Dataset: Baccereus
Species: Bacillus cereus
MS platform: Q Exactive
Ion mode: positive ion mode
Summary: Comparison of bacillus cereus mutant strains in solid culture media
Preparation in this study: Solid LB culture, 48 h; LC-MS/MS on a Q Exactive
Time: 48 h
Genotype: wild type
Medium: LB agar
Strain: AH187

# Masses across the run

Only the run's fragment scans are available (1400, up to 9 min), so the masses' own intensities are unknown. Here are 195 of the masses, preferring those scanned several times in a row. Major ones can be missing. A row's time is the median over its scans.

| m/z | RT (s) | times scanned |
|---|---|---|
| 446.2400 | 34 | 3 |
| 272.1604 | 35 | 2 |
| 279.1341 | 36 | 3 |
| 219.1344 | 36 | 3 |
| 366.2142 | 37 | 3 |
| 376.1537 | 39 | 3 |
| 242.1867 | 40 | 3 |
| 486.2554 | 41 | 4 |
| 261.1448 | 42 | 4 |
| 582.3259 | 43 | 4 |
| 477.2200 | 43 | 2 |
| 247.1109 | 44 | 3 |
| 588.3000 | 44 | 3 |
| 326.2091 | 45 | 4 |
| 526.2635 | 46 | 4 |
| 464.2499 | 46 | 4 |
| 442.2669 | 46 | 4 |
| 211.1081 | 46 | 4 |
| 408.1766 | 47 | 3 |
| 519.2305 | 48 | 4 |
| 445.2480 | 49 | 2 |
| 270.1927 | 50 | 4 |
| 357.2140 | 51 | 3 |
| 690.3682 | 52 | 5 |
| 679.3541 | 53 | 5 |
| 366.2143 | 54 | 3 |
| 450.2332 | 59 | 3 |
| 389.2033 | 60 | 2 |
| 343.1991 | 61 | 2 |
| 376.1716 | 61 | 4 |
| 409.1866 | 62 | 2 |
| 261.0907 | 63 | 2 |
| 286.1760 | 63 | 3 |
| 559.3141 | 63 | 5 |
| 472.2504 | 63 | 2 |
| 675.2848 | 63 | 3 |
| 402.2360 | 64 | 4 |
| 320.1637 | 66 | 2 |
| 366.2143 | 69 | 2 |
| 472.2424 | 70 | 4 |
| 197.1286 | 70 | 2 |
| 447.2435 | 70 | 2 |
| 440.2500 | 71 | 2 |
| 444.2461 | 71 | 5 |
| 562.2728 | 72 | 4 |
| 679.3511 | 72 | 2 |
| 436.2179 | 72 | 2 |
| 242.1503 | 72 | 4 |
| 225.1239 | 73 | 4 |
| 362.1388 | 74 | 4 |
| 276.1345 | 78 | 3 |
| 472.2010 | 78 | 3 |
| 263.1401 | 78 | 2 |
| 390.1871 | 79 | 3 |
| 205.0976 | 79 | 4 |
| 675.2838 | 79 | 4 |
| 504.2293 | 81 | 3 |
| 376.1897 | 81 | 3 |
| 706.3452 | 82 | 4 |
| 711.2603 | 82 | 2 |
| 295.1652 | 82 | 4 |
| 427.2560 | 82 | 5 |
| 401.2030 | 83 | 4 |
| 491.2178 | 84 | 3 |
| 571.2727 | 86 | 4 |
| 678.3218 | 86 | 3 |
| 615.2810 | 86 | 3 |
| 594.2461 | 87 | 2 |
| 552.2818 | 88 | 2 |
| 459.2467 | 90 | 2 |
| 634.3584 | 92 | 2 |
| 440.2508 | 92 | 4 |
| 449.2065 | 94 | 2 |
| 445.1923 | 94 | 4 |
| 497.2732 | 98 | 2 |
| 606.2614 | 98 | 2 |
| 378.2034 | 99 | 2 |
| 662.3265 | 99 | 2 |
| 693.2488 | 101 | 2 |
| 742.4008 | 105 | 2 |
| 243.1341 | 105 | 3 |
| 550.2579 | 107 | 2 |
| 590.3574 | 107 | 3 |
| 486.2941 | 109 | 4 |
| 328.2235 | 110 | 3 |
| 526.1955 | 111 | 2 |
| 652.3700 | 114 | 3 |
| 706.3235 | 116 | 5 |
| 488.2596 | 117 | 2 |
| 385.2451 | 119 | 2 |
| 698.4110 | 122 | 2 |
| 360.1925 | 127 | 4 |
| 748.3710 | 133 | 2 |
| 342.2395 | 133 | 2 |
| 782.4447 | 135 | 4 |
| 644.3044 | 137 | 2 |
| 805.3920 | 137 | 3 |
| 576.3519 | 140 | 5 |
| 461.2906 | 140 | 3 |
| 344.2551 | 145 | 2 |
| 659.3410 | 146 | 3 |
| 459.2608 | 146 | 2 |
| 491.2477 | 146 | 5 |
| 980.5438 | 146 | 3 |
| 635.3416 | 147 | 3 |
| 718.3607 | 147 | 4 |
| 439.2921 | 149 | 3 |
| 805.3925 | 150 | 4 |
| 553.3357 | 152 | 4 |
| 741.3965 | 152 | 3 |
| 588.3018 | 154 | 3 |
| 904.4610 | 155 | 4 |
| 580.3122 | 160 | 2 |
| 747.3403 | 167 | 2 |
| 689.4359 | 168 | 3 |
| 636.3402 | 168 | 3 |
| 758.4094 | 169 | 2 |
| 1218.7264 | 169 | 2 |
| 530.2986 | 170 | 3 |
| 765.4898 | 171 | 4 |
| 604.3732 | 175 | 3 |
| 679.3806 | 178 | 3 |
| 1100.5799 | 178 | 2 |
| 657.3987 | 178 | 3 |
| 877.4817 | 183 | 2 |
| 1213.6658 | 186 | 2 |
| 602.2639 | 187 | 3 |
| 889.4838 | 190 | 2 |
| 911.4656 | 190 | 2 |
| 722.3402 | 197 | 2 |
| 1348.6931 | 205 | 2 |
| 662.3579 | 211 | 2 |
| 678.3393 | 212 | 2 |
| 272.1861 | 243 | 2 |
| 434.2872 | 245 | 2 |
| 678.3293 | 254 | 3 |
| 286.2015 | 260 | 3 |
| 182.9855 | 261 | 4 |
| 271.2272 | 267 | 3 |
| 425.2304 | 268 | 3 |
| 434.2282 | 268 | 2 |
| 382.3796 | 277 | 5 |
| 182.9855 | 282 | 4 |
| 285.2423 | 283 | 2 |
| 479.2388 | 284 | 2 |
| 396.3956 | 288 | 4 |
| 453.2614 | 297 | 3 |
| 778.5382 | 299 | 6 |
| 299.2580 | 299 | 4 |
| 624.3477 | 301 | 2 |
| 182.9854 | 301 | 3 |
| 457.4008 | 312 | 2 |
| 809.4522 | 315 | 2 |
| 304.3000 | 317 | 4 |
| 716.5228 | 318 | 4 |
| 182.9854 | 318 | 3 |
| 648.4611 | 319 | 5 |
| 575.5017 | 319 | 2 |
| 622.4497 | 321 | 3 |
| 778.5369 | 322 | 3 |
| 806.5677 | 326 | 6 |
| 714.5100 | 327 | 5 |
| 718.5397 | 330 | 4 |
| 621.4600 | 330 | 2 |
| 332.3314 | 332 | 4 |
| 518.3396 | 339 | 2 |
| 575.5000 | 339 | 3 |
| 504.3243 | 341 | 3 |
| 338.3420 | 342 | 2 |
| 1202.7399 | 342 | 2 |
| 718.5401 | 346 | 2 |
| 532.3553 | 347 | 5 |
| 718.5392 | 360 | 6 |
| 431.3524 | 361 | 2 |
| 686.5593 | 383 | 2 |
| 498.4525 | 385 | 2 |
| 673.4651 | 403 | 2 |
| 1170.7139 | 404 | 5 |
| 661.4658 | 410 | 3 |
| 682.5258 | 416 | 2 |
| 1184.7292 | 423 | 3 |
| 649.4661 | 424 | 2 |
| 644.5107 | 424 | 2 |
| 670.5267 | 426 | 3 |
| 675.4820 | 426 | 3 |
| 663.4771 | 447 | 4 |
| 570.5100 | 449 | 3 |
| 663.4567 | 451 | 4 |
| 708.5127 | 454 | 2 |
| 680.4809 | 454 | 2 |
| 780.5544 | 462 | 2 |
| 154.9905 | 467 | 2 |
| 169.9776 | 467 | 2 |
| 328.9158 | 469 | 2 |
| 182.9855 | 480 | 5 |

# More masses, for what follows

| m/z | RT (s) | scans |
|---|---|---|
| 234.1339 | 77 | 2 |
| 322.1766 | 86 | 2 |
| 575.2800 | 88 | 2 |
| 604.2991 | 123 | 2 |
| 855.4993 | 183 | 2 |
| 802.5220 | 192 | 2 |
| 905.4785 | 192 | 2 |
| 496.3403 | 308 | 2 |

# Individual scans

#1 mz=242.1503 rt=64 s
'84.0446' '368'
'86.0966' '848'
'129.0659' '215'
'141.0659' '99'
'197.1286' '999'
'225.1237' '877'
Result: Tentatively CC(C)CC1NC(=O)C(CCC(N)=O)NC1=O or a related isomer (C11H19N3O3, [M+H]+). Likely class: Carboxylic acids and derivatives.
Fragment ions:
- 84.0446: C4H6NO+
- 86.0966: C5H12N+
- 129.0659: C5H9N2O2+
- 141.0659: C6H9N2O2+
- 197.1286: C10H17N2O2+ (loss of CH3NO)
- 225.1237: C11H17N2O3+ (loss of NH3)

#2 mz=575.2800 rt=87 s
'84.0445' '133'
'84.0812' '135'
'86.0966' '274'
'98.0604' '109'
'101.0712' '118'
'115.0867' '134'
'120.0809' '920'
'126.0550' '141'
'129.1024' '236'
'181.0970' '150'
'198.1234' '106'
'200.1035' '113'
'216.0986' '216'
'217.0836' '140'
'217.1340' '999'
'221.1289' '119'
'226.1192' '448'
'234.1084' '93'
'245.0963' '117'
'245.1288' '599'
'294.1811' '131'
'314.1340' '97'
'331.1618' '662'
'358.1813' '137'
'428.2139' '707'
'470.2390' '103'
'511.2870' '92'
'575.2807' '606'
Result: Likely NC(=O)CCC(NC(=O)C1CCCN1C(=O)C1CCCN1C(=O)C(N)Cc1ccccc1)C(=O)NC(CO)C(=O)O or a close isomer (C27H38N6O8, [M+H]+).
Fragment ions:
- 84.0445: C4H6NO+
- 84.0812: C5H10N+
- 86.0966: C5H12N+
- 98.0604: C5H8NO+
- 101.0712: C4H9N2O+
- 115.0867: C5H11N2O+
- 120.0809: C8H10N+
- 126.0550: C6H8NO2+
- 129.1024: C6H13N2O+
- 181.0970: C9H13N2O2+
- 198.1234: C9H16N3O2+
- 200.1035: C8H14N3O3+
- 216.0986: C8H14N3O4+
- 217.0836: C9H9N6O+
- 217.1340: C13H17N2O+
- 221.1289: C12H17N2O2+
- 226.1192: C10H16N3O3+
- 234.1084: C8H16N3O5+
- 245.0963: C18H13O+
- 245.1288: C14H17N2O2+
- 294.1811: C15H24N3O3+
- 331.1618: C13H23N4O6+
- 358.1813: C24H24NO2+
- 428.2139: C18H30N5O7+
- 470.2390: C24H32N5O5+
- 575.2807: C27H39N6O8+ precursor

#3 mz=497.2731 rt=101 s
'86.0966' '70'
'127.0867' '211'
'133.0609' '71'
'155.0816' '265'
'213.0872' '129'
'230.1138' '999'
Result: Tentatively CCC(C)C(NC(=O)C1CCCN1C(=O)CN)C(=O)N1CCCC1C(=O)NC(CC(N)=O)C(=O)O or a related isomer (C22H36N6O7, [M+H]+). Likely class: Polypeptides.
Fragment ions:
- 86.0966: C5H12N+
- 127.0867: C6H11N2O+
- 133.0609: C4H9N2O3+
- 155.0816: C7H11N2O2+
- 213.0872: C9H13N2O4+
- 230.1138: C9H16N3O4+

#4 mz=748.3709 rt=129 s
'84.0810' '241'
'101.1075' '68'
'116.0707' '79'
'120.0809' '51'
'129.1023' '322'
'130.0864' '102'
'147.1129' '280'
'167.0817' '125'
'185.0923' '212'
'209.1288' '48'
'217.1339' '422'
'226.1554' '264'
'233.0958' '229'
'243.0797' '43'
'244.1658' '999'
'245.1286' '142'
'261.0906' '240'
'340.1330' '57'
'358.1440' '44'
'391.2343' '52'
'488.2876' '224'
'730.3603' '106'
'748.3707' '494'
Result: Likely CSCCC(NC(=O)C(N)CCC(=O)O)C(=O)N1CCCC1C(=O)NC(Cc1ccccc1)C(=O)N1CCCC1C(=O)NC(CCCCN)C(=O)O or a close isomer (C35H53N7O9S, [M+H]+). Likely class: Polypeptides.
Fragment ions:
- 84.0810: C5H10N+
- 101.1075: C5H13N2+
- 116.0707: C5H10NO2+
- 120.0809: C8H10N+
- 129.1023: C6H13N2O+
- 130.0864: C6H12NO2+
- 147.1129: C6H15N2O2+
- 167.0817: C8H11N2O2+
- 185.0923: C8H13N2O3+
- 209.1288: C11H17N2O2+
- 217.1339: C13H17N2O+
- 226.1554: C11H20N3O2+
- 244.1658: C11H22N3O3+
- 245.1286: C14H17N2O2+
- 730.3603: C35H52N7O8S+ (loss of H2O)
- 748.3707: C35H54N7O9S+ precursor

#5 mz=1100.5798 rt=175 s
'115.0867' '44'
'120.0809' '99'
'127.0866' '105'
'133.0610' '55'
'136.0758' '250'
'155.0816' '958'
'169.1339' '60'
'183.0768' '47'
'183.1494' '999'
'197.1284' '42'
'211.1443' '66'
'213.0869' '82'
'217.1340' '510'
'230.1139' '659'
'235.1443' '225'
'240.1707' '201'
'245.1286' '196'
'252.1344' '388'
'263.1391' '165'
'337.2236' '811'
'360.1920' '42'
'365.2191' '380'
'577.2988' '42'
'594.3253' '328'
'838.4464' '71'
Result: Tentatively CCC(C)C(NC(=O)C1CCCN1C(=O)CNC(=O)C1CCCN1C(=O)C(Cc1ccccc1)NC(=O)C1CCCN1C(=O)C(Cc1ccc(O)cc1)NC(=O)C(N)C(C)C)C(=O)N1CCCC1C(=O)NC(CC(N)=O)C(=O)O or a related isomer (C55H77N11O13, [M+H]+).
Fragment ions:
- 115.0867: C5H11N2O+
- 120.0809: C8H10N+
- 127.0866: C6H11N2O+
- 133.0610: C4H9N2O3+
- 136.0758: C8H10NO+
- 155.0816: C7H11N2O2+
- 169.1339: C9H17N2O+
- 183.0768: C8H11N2O3+
- 183.1494: C10H19N2O+
- 197.1284: C10H17N2O2+
- 211.1443: C11H19N2O2+
- 213.0869: C9H13N2O4+
- 217.1340: C13H17N2O+
- 230.1139: C9H16N3O4+
- 235.1443: C13H19N2O2+
- 240.1707: C12H22N3O2+
- 245.1286: C14H17N2O2+
- 252.1344: C12H18N3O3+
- 263.1391: C14H19N2O3+
Possible structures for C55H77N11O13 [M+H]+ (probability):
- CCC(C)C(NC(=O)C1CCCN1C(=O)CNC(=O)C1CCCN1C(=O)C(Cc1ccccc1)NC(=O)C1CCCN1C(=O)C(Cc1ccc(O)cc1)NC(=O)C(N)C(C)C)C(=O)N1CCCC1C(=O)NC(CC(N)=O)C(=O)O: 0.20
- something else: 0.80

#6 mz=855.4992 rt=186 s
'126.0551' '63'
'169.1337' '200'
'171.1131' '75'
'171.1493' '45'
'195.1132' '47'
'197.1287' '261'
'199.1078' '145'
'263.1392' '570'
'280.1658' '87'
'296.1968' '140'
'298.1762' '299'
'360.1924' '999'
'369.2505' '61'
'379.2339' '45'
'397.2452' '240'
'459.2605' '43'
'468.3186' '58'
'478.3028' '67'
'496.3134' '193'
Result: Tentatively CC(C)C(NC(=O)C(NC(=O)C1CCCN1C(=O)C(N)C(C)O)C(C)C)C(=O)NC(C(=O)N1CCCC1C(=O)N1CCCC1C(=O)NC(Cc1ccccc1)C(=O)O)C(C)C or a related isomer (C43H66N8O10, [M+H]+). Likely class: Polypeptides.
Fragment ions:
- 126.0551: C6H8NO2+
- 169.1337: C9H17N2O+
- 171.1131: C8H15N2O2+
- 171.1493: C9H19N2O+
- 195.1132: C10H15N2O2+
- 197.1287: C10H17N2O2+
- 199.1078: C9H15N2O3+
- 263.1392: C14H19N2O3+
- 280.1658: C14H22N3O3+
- 296.1968: C15H26N3O3+
- 298.1762: C14H24N3O4+

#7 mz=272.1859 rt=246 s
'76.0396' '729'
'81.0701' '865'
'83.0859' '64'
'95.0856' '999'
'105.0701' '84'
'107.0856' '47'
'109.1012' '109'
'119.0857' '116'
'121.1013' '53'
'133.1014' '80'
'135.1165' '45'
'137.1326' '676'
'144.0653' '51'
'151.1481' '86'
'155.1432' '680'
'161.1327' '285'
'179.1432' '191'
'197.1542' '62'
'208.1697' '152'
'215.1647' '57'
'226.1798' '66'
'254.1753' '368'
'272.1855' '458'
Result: Tentatively the lipid FA 12:1;O amide of glycine (C14H25NO4, [M+H]+).
Fragment ions:
- 76.0396: C2H6NO2+
- 81.0701: C6H9+
- 83.0859: C6H11+
- 95.0856: C7H11+
- 105.0701: C8H9+
- 107.0856: C8H11+
- 109.1012: C8H13+
- 119.0857: C9H11+
- 121.1013: C9H13+
- 133.1014: C10H13+
- 135.1165: C10H15+
- 137.1326: C10H17+
- 144.0653: C6H10NO3+
- 151.1481: C11H19+
- 155.1432: C10H19O+
- 161.1327: C12H17+
- 179.1432: C12H19O+ (loss of C2H7NO3)
- 197.1542: C12H21O2+ (loss of C2H5NO2)
- 208.1697: C13H22NO+ (loss of CH2O2 + H2O)
- 215.1647: C12H23O3+ (loss of C2H3NO)
- 226.1798: C13H24NO2+ (loss of CH2O2)
- 254.1753: C14H24NO3+ (loss of H2O)
- 272.1855: C14H26NO4+ precursor

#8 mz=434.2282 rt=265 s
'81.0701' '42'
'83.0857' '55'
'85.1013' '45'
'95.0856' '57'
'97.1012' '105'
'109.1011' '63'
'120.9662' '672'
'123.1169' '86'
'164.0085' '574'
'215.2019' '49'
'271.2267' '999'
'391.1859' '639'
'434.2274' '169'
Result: Lipid LPE 13:0 (C18H38NO7P, [M+Na]+); chains and positions are not fixed.
Fragment ions:
- 81.0701: C6H9+
- 83.0857: C6H11+
- 85.1013: C6H13+
- 95.0856: C7H11+
- 97.1012: C7H13+
- 109.1011: C8H13+
- 123.1169: C9H15+
- 164.0085: C2H8NNaO4P+
- 271.2267: C16H31O3+
- 391.1859: C16H33NaO7P+ (loss of C2H5N)
- 434.2274: C18H38NNaO7P+ precursor

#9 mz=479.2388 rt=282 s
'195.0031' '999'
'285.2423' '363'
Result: Tentatively the lipid LPG 14:0 (C20H41O9P, [M+Na]+).
Fragment ions:
- 195.0031: C3H9NaO6P+
- 285.2423: C17H33O3+

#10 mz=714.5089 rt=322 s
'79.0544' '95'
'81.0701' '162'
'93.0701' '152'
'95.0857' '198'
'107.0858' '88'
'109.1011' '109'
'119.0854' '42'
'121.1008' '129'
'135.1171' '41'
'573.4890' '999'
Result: Level 3: PE 34:3 | C39H72NO8P | [M+H]+.
Fragment ions:
- 79.0544: C6H7+
- 81.0701: C6H9+
- 93.0701: C7H9+
- 95.0857: C7H11+
- 107.0858: C8H11+
- 109.1011: C8H13+
- 119.0854: C9H11+
- 121.1008: C9H13+
- 135.1171: C10H15+
- 573.4890: C37H65O4+

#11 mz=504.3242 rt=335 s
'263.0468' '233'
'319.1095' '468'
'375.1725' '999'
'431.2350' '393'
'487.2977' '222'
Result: [M+NH4]+ of C29H43O4P; best candidate, uncertain: CC(C)(C)c1cc2c(c(C(C)(C)C)c1)OP(=O)(O)Oc1c(cc(C(C)(C)C)cc1C(C)(C)C)C2.
Fragment ions:
- 263.0468: C13H12O4P+
- 319.1095: C17H20O4P+
- 375.1725: C21H28O4P+
- 431.2350: C25H36O4P+ (loss of C4H11N)
- 487.2977: C29H44O4P+ (loss of NH3)
Possible structures for C29H43O4P [M+NH4]+ (probability):
- CC(C)(C)c1cc2c(c(C(C)(C)C)c1)OP(=O)(O)Oc1c(cc(C(C)(C)C)cc1C(C)(C)C)C2: 0.63
- something else: 0.37

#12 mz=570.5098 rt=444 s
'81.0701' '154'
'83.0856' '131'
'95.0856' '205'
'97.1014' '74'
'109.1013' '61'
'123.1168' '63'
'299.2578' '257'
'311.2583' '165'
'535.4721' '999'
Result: DG 15:0_16:1, C34H64O5, [M+NH4]+; diacylglycerol by its class-specific fragments.
Fragment ions:
- 81.0701: C6H9+
- 83.0856: C6H11+
- 95.0856: C7H11+
- 97.1014: C7H13+
- 109.1013: C8H13+
- 123.1168: C9H15+
- 299.2578: C18H35O3+
- 311.2583: C19H35O3+
- 535.4721: C34H63O4+ (loss of H2O + NH3)

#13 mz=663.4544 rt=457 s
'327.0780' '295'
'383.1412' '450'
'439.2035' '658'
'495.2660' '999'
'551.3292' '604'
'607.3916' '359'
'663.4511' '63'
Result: [M+H]+, C42H63O4P, CC(C)(C)c1ccc(OP(=O)(Oc2ccc(C(C)(C)C)cc2C(C)(C)C)Oc2ccc(C(C)(C)C)cc2C(C)(C)C)c(C(C)(C)C)c1, Tris(2,4-di-tert-butylphenyl)phosphate [level 2]. Compound class: Organic acids and derivatives / Organic phosphoric acids and derivatives.
Fragment ions:
- 383.1412: C22H24O4P+
- 439.2035: C26H32O4P+
- 495.2660: C30H40O4P+
- 551.3292: C34H48O4P+
- 607.3916: C38H56O4P+ (loss of C4H8)
- 663.4511: C42H64O4P+ precursor

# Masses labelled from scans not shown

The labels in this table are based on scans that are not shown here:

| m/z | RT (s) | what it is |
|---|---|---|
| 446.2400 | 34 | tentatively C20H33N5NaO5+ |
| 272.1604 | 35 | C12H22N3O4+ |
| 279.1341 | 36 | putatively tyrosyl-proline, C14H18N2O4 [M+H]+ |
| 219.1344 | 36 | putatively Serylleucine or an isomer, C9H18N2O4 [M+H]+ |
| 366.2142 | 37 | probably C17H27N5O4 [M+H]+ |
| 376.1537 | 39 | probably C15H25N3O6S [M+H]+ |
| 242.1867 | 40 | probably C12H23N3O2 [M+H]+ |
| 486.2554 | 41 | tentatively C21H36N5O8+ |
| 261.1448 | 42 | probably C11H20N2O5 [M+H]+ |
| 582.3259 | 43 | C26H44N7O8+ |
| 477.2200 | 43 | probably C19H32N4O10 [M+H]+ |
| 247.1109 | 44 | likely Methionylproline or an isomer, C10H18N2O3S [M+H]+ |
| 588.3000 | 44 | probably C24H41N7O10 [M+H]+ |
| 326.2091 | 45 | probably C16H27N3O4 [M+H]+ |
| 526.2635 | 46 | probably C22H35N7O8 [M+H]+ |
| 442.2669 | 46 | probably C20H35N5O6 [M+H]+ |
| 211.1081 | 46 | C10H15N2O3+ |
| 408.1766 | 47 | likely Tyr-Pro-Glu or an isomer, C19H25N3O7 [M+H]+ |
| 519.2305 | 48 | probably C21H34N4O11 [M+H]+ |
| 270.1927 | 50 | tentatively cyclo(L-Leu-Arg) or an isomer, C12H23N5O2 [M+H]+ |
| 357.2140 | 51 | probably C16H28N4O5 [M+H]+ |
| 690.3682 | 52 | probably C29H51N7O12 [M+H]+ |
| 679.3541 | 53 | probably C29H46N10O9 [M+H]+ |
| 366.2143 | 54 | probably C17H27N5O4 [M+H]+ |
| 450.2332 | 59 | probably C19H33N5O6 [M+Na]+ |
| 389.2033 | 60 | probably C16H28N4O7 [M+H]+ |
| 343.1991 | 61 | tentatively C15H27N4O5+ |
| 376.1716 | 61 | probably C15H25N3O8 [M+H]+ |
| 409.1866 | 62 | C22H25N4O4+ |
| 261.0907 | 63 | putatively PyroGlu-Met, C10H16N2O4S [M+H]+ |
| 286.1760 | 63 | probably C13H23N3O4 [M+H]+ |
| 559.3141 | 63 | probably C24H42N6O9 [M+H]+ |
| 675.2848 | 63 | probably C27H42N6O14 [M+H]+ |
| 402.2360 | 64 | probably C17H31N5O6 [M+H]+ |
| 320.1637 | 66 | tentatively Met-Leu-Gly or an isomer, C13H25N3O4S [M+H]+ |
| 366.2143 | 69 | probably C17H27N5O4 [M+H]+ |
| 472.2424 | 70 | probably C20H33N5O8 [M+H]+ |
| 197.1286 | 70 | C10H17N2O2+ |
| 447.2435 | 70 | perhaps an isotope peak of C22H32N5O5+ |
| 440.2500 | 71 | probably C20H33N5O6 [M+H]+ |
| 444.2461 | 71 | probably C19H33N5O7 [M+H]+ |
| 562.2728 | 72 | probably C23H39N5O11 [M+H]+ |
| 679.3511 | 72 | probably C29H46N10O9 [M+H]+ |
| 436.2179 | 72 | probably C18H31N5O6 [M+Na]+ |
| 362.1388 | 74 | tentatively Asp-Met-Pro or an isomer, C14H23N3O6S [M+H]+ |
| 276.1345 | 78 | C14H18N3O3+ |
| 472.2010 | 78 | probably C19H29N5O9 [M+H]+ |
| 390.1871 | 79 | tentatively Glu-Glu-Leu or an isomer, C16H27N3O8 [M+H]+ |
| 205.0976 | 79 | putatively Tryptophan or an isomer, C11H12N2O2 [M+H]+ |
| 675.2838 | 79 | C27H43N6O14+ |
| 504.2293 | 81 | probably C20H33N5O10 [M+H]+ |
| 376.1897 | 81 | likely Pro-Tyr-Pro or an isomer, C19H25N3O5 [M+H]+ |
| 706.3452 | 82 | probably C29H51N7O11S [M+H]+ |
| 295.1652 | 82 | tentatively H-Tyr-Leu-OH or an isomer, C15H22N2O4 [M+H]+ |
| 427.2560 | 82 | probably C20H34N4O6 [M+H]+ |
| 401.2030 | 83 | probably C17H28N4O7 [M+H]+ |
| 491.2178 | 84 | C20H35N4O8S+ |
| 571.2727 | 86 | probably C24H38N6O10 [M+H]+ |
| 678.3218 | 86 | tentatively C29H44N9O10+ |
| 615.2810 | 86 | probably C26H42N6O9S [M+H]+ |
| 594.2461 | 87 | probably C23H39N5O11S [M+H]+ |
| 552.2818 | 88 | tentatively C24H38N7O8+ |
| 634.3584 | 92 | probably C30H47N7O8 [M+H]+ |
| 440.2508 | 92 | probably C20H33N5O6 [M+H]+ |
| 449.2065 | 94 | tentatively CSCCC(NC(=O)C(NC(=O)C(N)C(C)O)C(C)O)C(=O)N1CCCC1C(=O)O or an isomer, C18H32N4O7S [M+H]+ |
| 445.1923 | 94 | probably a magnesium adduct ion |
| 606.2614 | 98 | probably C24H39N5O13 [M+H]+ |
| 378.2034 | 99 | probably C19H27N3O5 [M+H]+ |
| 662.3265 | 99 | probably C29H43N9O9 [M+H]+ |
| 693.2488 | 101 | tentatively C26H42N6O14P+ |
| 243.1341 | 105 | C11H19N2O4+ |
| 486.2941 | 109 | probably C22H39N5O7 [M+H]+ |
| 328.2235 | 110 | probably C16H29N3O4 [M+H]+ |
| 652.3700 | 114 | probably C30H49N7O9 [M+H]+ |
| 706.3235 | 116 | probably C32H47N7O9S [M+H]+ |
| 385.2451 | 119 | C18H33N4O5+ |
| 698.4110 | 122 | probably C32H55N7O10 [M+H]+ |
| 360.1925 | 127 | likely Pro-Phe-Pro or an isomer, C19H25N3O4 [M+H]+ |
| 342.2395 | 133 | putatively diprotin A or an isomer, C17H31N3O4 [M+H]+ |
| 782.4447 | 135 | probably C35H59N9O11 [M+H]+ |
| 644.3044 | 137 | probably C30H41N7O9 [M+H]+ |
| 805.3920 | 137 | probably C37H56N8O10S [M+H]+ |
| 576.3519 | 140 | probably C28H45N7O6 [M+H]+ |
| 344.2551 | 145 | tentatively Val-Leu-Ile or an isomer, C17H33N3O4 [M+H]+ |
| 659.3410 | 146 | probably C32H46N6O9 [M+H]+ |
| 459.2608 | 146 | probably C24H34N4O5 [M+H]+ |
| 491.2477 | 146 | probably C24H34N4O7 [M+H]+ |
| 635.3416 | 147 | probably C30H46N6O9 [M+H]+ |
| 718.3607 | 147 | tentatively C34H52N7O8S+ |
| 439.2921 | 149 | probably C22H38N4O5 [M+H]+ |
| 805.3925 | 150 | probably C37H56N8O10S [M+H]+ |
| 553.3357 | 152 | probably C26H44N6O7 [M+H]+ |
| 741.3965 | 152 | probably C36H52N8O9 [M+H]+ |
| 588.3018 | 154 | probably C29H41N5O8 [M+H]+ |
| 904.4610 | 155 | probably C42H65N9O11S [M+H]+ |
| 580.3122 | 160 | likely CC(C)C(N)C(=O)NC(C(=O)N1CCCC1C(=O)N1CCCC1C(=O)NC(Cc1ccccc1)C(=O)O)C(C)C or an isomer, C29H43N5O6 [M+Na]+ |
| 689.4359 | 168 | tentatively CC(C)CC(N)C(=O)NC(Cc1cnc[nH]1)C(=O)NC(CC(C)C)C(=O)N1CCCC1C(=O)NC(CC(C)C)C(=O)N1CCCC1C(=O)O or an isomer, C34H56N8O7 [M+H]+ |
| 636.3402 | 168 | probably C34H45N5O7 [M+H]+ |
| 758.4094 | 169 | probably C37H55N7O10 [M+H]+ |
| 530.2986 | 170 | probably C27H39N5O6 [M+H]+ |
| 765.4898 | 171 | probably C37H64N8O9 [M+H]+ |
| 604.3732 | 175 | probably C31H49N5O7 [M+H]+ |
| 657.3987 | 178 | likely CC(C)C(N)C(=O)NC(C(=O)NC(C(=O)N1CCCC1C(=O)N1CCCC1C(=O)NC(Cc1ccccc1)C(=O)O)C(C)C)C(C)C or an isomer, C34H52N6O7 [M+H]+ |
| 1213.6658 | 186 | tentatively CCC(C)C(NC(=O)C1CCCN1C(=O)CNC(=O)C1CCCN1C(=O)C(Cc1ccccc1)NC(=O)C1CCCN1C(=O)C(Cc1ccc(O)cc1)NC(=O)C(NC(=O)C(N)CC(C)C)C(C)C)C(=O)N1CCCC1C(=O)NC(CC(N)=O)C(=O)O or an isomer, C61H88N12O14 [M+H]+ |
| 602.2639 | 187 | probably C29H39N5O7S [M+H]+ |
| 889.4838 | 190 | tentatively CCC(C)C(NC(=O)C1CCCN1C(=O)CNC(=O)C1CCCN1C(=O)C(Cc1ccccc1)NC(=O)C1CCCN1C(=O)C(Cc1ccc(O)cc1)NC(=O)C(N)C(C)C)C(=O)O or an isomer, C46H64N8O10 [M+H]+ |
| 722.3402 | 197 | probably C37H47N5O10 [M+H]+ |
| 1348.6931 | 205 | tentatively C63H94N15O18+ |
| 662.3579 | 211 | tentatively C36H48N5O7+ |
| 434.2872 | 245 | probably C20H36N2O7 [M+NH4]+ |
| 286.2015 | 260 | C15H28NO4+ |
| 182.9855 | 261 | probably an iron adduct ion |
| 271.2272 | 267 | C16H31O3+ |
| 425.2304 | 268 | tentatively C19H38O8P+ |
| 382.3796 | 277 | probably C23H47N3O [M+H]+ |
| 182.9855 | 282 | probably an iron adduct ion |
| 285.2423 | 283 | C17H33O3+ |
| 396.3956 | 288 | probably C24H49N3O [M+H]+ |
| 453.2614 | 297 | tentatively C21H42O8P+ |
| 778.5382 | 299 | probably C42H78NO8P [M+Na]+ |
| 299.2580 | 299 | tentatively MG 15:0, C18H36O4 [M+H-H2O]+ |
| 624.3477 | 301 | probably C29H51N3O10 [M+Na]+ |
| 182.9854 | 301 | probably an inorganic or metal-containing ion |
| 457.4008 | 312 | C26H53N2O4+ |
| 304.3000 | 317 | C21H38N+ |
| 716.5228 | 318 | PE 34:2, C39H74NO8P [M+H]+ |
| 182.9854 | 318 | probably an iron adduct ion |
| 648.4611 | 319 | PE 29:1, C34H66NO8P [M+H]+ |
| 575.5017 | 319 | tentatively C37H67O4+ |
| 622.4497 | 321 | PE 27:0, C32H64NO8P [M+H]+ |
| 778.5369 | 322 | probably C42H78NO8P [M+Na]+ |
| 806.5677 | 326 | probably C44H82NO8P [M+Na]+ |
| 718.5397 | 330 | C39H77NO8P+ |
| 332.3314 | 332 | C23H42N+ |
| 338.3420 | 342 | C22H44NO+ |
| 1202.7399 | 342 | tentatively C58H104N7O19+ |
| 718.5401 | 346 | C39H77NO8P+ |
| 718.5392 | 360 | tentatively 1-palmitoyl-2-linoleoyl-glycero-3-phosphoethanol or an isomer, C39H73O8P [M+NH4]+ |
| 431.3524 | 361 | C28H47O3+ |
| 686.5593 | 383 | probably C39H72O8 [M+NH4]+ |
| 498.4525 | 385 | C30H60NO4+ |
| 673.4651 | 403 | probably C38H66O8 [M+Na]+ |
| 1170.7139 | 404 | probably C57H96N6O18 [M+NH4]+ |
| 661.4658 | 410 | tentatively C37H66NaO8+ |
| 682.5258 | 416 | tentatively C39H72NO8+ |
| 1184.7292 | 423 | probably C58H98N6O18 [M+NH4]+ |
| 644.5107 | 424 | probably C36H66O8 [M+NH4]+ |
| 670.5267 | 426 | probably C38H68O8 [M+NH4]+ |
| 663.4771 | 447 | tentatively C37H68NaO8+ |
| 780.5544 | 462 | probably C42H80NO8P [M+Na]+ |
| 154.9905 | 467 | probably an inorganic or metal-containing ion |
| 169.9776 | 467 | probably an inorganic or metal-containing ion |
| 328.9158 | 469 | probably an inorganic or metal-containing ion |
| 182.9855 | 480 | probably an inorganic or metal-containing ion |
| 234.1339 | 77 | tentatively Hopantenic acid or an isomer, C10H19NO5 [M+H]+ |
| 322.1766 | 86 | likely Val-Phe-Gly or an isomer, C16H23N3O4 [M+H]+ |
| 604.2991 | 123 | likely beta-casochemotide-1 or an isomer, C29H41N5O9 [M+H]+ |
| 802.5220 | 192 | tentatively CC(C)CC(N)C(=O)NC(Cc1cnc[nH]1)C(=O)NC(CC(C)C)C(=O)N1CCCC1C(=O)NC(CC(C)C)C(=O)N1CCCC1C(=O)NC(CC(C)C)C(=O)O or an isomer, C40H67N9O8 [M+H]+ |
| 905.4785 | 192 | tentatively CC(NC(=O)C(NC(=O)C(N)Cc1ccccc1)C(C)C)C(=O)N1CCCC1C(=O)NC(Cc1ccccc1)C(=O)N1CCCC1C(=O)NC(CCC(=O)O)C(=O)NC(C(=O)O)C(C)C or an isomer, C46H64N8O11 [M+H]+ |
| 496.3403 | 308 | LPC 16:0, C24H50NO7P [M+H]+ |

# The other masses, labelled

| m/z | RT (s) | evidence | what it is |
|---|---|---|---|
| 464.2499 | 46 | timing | probably [M+Na]+ of the molecule that gives 442.2669 (C20H35N5O6) |
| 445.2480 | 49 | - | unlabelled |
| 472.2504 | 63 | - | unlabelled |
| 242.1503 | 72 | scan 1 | tentatively CC(C)CC1NC(=O)C(CCC(N)=O)NC1=O or an isomer, C11H19N3O3 [M+H]+ |
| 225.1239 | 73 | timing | probably [M+H-NH3]+ of the molecule that gives 242.1503 (tentatively CC(C)CC1NC(=O)C(CCC(N)=O)NC1=O or an isomer) |
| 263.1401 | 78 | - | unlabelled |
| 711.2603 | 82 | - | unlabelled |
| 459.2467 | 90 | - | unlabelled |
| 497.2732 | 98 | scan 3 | tentatively CCC(C)C(NC(=O)C1CCCN1C(=O)CN)C(=O)N1CCCC1C(=O)NC(CC(N)=O)C(=O)O or an isomer, C22H36N6O7 [M+H]+ |
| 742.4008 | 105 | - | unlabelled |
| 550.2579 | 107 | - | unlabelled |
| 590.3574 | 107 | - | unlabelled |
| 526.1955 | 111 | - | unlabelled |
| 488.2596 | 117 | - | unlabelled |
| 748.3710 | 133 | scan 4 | likely CSCCC(NC(=O)C(N)CCC(=O)O)C(=O)N1CCCC1C(=O)NC(Cc1ccccc1)C(=O)N1CCCC1C(=O)NC(CCCCN)C(=O)O or an isomer, C35H53N7O9S [M+H]+ |
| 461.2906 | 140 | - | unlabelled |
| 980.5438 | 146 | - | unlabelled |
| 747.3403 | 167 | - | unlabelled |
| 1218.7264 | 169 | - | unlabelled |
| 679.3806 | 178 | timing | probably [M+Na]+ of the molecule that gives 657.3987 (C34H52N6O7) |
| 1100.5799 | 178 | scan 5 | tentatively CCC(C)C(NC(=O)C1CCCN1C(=O)CNC(=O)C1CCCN1C(=O)C(Cc1ccccc1)NC(=O)C1CCCN1C(=O)C(Cc1ccc(O)cc1)NC(=O)C(N)C(C)C)C(=O)N1CCCC1C(=O)NC(CC(N)=O)C(=O)O or an isomer, C55H77N11O13 [M+H]+ |
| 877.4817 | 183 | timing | probably [M+Na]+ of the molecule that gives 855.4993 (C43H66N8O10) |
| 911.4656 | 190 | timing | probably [M+Na]+ of the molecule that gives 889.4838 (C46H64N8O10) |
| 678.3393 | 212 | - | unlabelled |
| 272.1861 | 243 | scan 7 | tentatively FA 12:1;O amide of glycine, C14H25NO4 [M+H]+ |
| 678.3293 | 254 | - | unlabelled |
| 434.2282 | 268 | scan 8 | LPE 13:0, C18H38NO7P [M+Na]+ |
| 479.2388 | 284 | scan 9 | tentatively LPG 14:0, C20H41O9P [M+Na]+ |
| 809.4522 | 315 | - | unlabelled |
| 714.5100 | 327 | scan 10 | PE 34:3, C39H72NO8P [M+H]+ |
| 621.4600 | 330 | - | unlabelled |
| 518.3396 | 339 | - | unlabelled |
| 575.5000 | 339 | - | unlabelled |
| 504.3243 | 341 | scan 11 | tentatively CC(C)(C)c1cc2c(c(C(C)(C)C)c1)OP(=O)(O)Oc1c(cc(C(C)(C)C)cc1C(C)(C)C)C2, C29H43O4P [M+NH4]+, usually a lab contaminant |
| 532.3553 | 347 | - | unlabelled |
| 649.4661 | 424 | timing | probably [M+Na]+ of the molecule that gives 644.5107 (C36H66O8) |
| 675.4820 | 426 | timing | probably [M+Na]+ of the molecule that gives 670.5267 (C38H68O8) |
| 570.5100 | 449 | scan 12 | DG 15:0_16:1, C34H64O5 [M+NH4]+ |
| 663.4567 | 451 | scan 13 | putatively Tris(2,4-di-tert-butylphenyl)phosphate, C42H63O4P [M+H]+, usually a lab contaminant |
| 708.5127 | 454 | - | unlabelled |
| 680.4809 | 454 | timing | probably [M+NH4]+ of the molecule that gives 663.4567 (putatively Tris(2,4-di-tert-butylphenyl)phosphate), usually a lab contaminant |
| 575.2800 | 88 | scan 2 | likely NC(=O)CCC(NC(=O)C1CCCN1C(=O)C1CCCN1C(=O)C(N)Cc1ccccc1)C(=O)NC(CO)C(=O)O or an isomer, C27H38N6O8 [M+H]+ |
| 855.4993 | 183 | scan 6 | tentatively CC(C)C(NC(=O)C(NC(=O)C1CCCN1C(=O)C(N)C(C)O)C(C)C)C(=O)NC(C(=O)N1CCCC1C(=O)N1CCCC1C(=O)NC(Cc1ccccc1)C(=O)O)C(C)C or an isomer, C43H66N8O10 [M+H]+ |

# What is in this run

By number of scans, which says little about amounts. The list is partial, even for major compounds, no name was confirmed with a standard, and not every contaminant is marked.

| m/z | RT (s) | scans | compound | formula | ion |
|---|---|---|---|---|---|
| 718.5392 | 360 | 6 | tentatively 1-palmitoyl-2-linoleoyl-glycero-3-phosphoethanol or an isomer | C39H73O8P | [M+NH4]+ |
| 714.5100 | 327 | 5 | PE 34:3 | C39H72NO8P | [M+H]+ |
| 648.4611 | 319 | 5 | PE 29:1 | C34H66NO8P | [M+H]+ |
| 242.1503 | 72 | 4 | tentatively CC(C)CC1NC(=O)C(CCC(N)=O)NC1=O or an isomer | C11H19N3O3 | [M+H]+ |
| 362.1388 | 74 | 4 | tentatively Asp-Met-Pro or an isomer | C14H23N3O6S | [M+H]+ |
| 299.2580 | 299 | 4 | tentatively MG 15:0 | C18H36O4 | [M+H-H2O]+ |
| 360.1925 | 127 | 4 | likely Pro-Phe-Pro or an isomer | C19H25N3O4 | [M+H]+ |
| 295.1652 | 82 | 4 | tentatively H-Tyr-Leu-OH or an isomer | C15H22N2O4 | [M+H]+ |
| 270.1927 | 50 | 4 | tentatively cyclo(L-Leu-Arg) or an isomer | C12H23N5O2 | [M+H]+ |
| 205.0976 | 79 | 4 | putatively Tryptophan or an isomer | C11H12N2O2 | [M+H]+ |
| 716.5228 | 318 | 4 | PE 34:2 | C39H74NO8P | [M+H]+ |
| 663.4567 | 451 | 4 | putatively Tris(2,4-di-tert-butylphenyl)phosphate, usually a lab contaminant | C42H63O4P | [M+H]+ |
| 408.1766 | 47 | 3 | likely Tyr-Pro-Glu or an isomer | C19H25N3O7 | [M+H]+ |
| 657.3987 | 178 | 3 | likely CC(C)C(N)C(=O)NC(C(=O)NC(C(=O)N1CCCC1C(=O)N1CCCC1C(=O)NC(Cc1ccccc1)C(=O)O)C(C)C)C(C)C or an isomer | C34H52N6O7 | [M+H]+ |
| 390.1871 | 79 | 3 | tentatively Glu-Glu-Leu or an isomer | C16H27N3O8 | [M+H]+ |
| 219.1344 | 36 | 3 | putatively Serylleucine or an isomer | C9H18N2O4 | [M+H]+ |
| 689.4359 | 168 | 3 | tentatively CC(C)CC(N)C(=O)NC(Cc1cnc[nH]1)C(=O)NC(CC(C)C)C(=O)N1CCCC1C(=O)NC(CC(C)C)C(=O)N1CCCC1C(=O)O or an isomer | C34H56N8O7 | [M+H]+ |
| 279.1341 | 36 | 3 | putatively tyrosyl-proline | C14H18N2O4 | [M+H]+ |
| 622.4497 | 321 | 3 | PE 27:0 | C32H64NO8P | [M+H]+ |
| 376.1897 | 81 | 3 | likely Pro-Tyr-Pro or an isomer | C19H25N3O5 | [M+H]+ |
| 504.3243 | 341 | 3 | tentatively CC(C)(C)c1cc2c(c(C(C)(C)C)c1)OP(=O)(O)Oc1c(cc(C(C)(C)C)cc1C(C)(C)C)C2, usually a lab contaminant | C29H43O4P | [M+NH4]+ |
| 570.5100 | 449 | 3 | DG 15:0_16:1 | C34H64O5 | [M+NH4]+ |
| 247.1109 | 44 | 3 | likely Methionylproline or an isomer | C10H18N2O3S | [M+H]+ |
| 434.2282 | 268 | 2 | LPE 13:0 | C18H38NO7P | [M+Na]+ |
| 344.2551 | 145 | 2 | tentatively Val-Leu-Ile or an isomer | C17H33N3O4 | [M+H]+ |
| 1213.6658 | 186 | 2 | tentatively CCC(C)C(NC(=O)C1CCCN1C(=O)CNC(=O)C1CCCN1C(=O)C(Cc1ccccc1)NC(=O)C1CCCN1C(=O)C(Cc1ccc(O)cc1)NC(=O)C(NC(=O)C(N)CC(C)C)C(C)C)C(=O)N1CCCC1C(=O)NC(CC(N)=O)C(=O)O or an isomer | C61H88N12O14 | [M+H]+ |
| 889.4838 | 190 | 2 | tentatively CCC(C)C(NC(=O)C1CCCN1C(=O)CNC(=O)C1CCCN1C(=O)C(Cc1ccccc1)NC(=O)C1CCCN1C(=O)C(Cc1ccc(O)cc1)NC(=O)C(N)C(C)C)C(=O)O or an isomer | C46H64N8O10 | [M+H]+ |
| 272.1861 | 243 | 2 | tentatively FA 12:1;O amide of glycine | C14H25NO4 | [M+H]+ |
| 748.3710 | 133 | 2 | likely CSCCC(NC(=O)C(N)CCC(=O)O)C(=O)N1CCCC1C(=O)NC(Cc1ccccc1)C(=O)N1CCCC1C(=O)NC(CCCCN)C(=O)O or an isomer | C35H53N7O9S | [M+H]+ |
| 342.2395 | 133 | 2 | putatively diprotin A or an isomer | C17H31N3O4 | [M+H]+ |
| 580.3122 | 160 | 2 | likely CC(C)C(N)C(=O)NC(C(=O)N1CCCC1C(=O)N1CCCC1C(=O)NC(Cc1ccccc1)C(=O)O)C(C)C or an isomer | C29H43N5O6 | [M+Na]+ |
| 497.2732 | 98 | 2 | tentatively CCC(C)C(NC(=O)C1CCCN1C(=O)CN)C(=O)N1CCCC1C(=O)NC(CC(N)=O)C(=O)O or an isomer | C22H36N6O7 | [M+H]+ |
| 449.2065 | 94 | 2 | tentatively CSCCC(NC(=O)C(NC(=O)C(N)C(C)O)C(C)O)C(=O)N1CCCC1C(=O)O or an isomer | C18H32N4O7S | [M+H]+ |
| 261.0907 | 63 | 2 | putatively PyroGlu-Met | C10H16N2O4S | [M+H]+ |
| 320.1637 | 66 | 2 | tentatively Met-Leu-Gly or an isomer | C13H25N3O4S | [M+H]+ |
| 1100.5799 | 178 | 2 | tentatively CCC(C)C(NC(=O)C1CCCN1C(=O)CNC(=O)C1CCCN1C(=O)C(Cc1ccccc1)NC(=O)C1CCCN1C(=O)C(Cc1ccc(O)cc1)NC(=O)C(N)C(C)C)C(=O)N1CCCC1C(=O)NC(CC(N)=O)C(=O)O or an isomer | C55H77N11O13 | [M+H]+ |
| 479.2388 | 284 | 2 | tentatively LPG 14:0 | C20H41O9P | [M+Na]+ |
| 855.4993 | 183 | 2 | tentatively CC(C)C(NC(=O)C(NC(=O)C1CCCN1C(=O)C(N)C(C)O)C(C)C)C(=O)NC(C(=O)N1CCCC1C(=O)N1CCCC1C(=O)NC(Cc1ccccc1)C(=O)O)C(C)C or an isomer | C43H66N8O10 | [M+H]+ |
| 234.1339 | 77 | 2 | tentatively Hopantenic acid or an isomer | C10H19NO5 | [M+H]+ |
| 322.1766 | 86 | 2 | likely Val-Phe-Gly or an isomer | C16H23N3O4 | [M+H]+ |
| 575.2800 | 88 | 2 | likely NC(=O)CCC(NC(=O)C1CCCN1C(=O)C1CCCN1C(=O)C(N)Cc1ccccc1)C(=O)NC(CO)C(=O)O or an isomer | C27H38N6O8 | [M+H]+ |
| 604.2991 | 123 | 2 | likely beta-casochemotide-1 or an isomer | C29H41N5O9 | [M+H]+ |
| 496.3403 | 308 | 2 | LPC 16:0 | C24H50NO7P | [M+H]+ |
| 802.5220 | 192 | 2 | tentatively CC(C)CC(N)C(=O)NC(Cc1cnc[nH]1)C(=O)NC(CC(C)C)C(=O)N1CCCC1C(=O)NC(CC(C)C)C(=O)N1CCCC1C(=O)NC(CC(C)C)C(=O)O or an isomer | C40H67N9O8 | [M+H]+ |
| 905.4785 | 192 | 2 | tentatively CC(NC(=O)C(NC(=O)C(N)Cc1ccccc1)C(C)C)C(=O)N1CCCC1C(=O)NC(Cc1ccccc1)C(=O)N1CCCC1C(=O)NC(CCC(=O)O)C(=O)NC(C(=O)O)C(C)C or an isomer | C46H64N8O11 | [M+H]+ |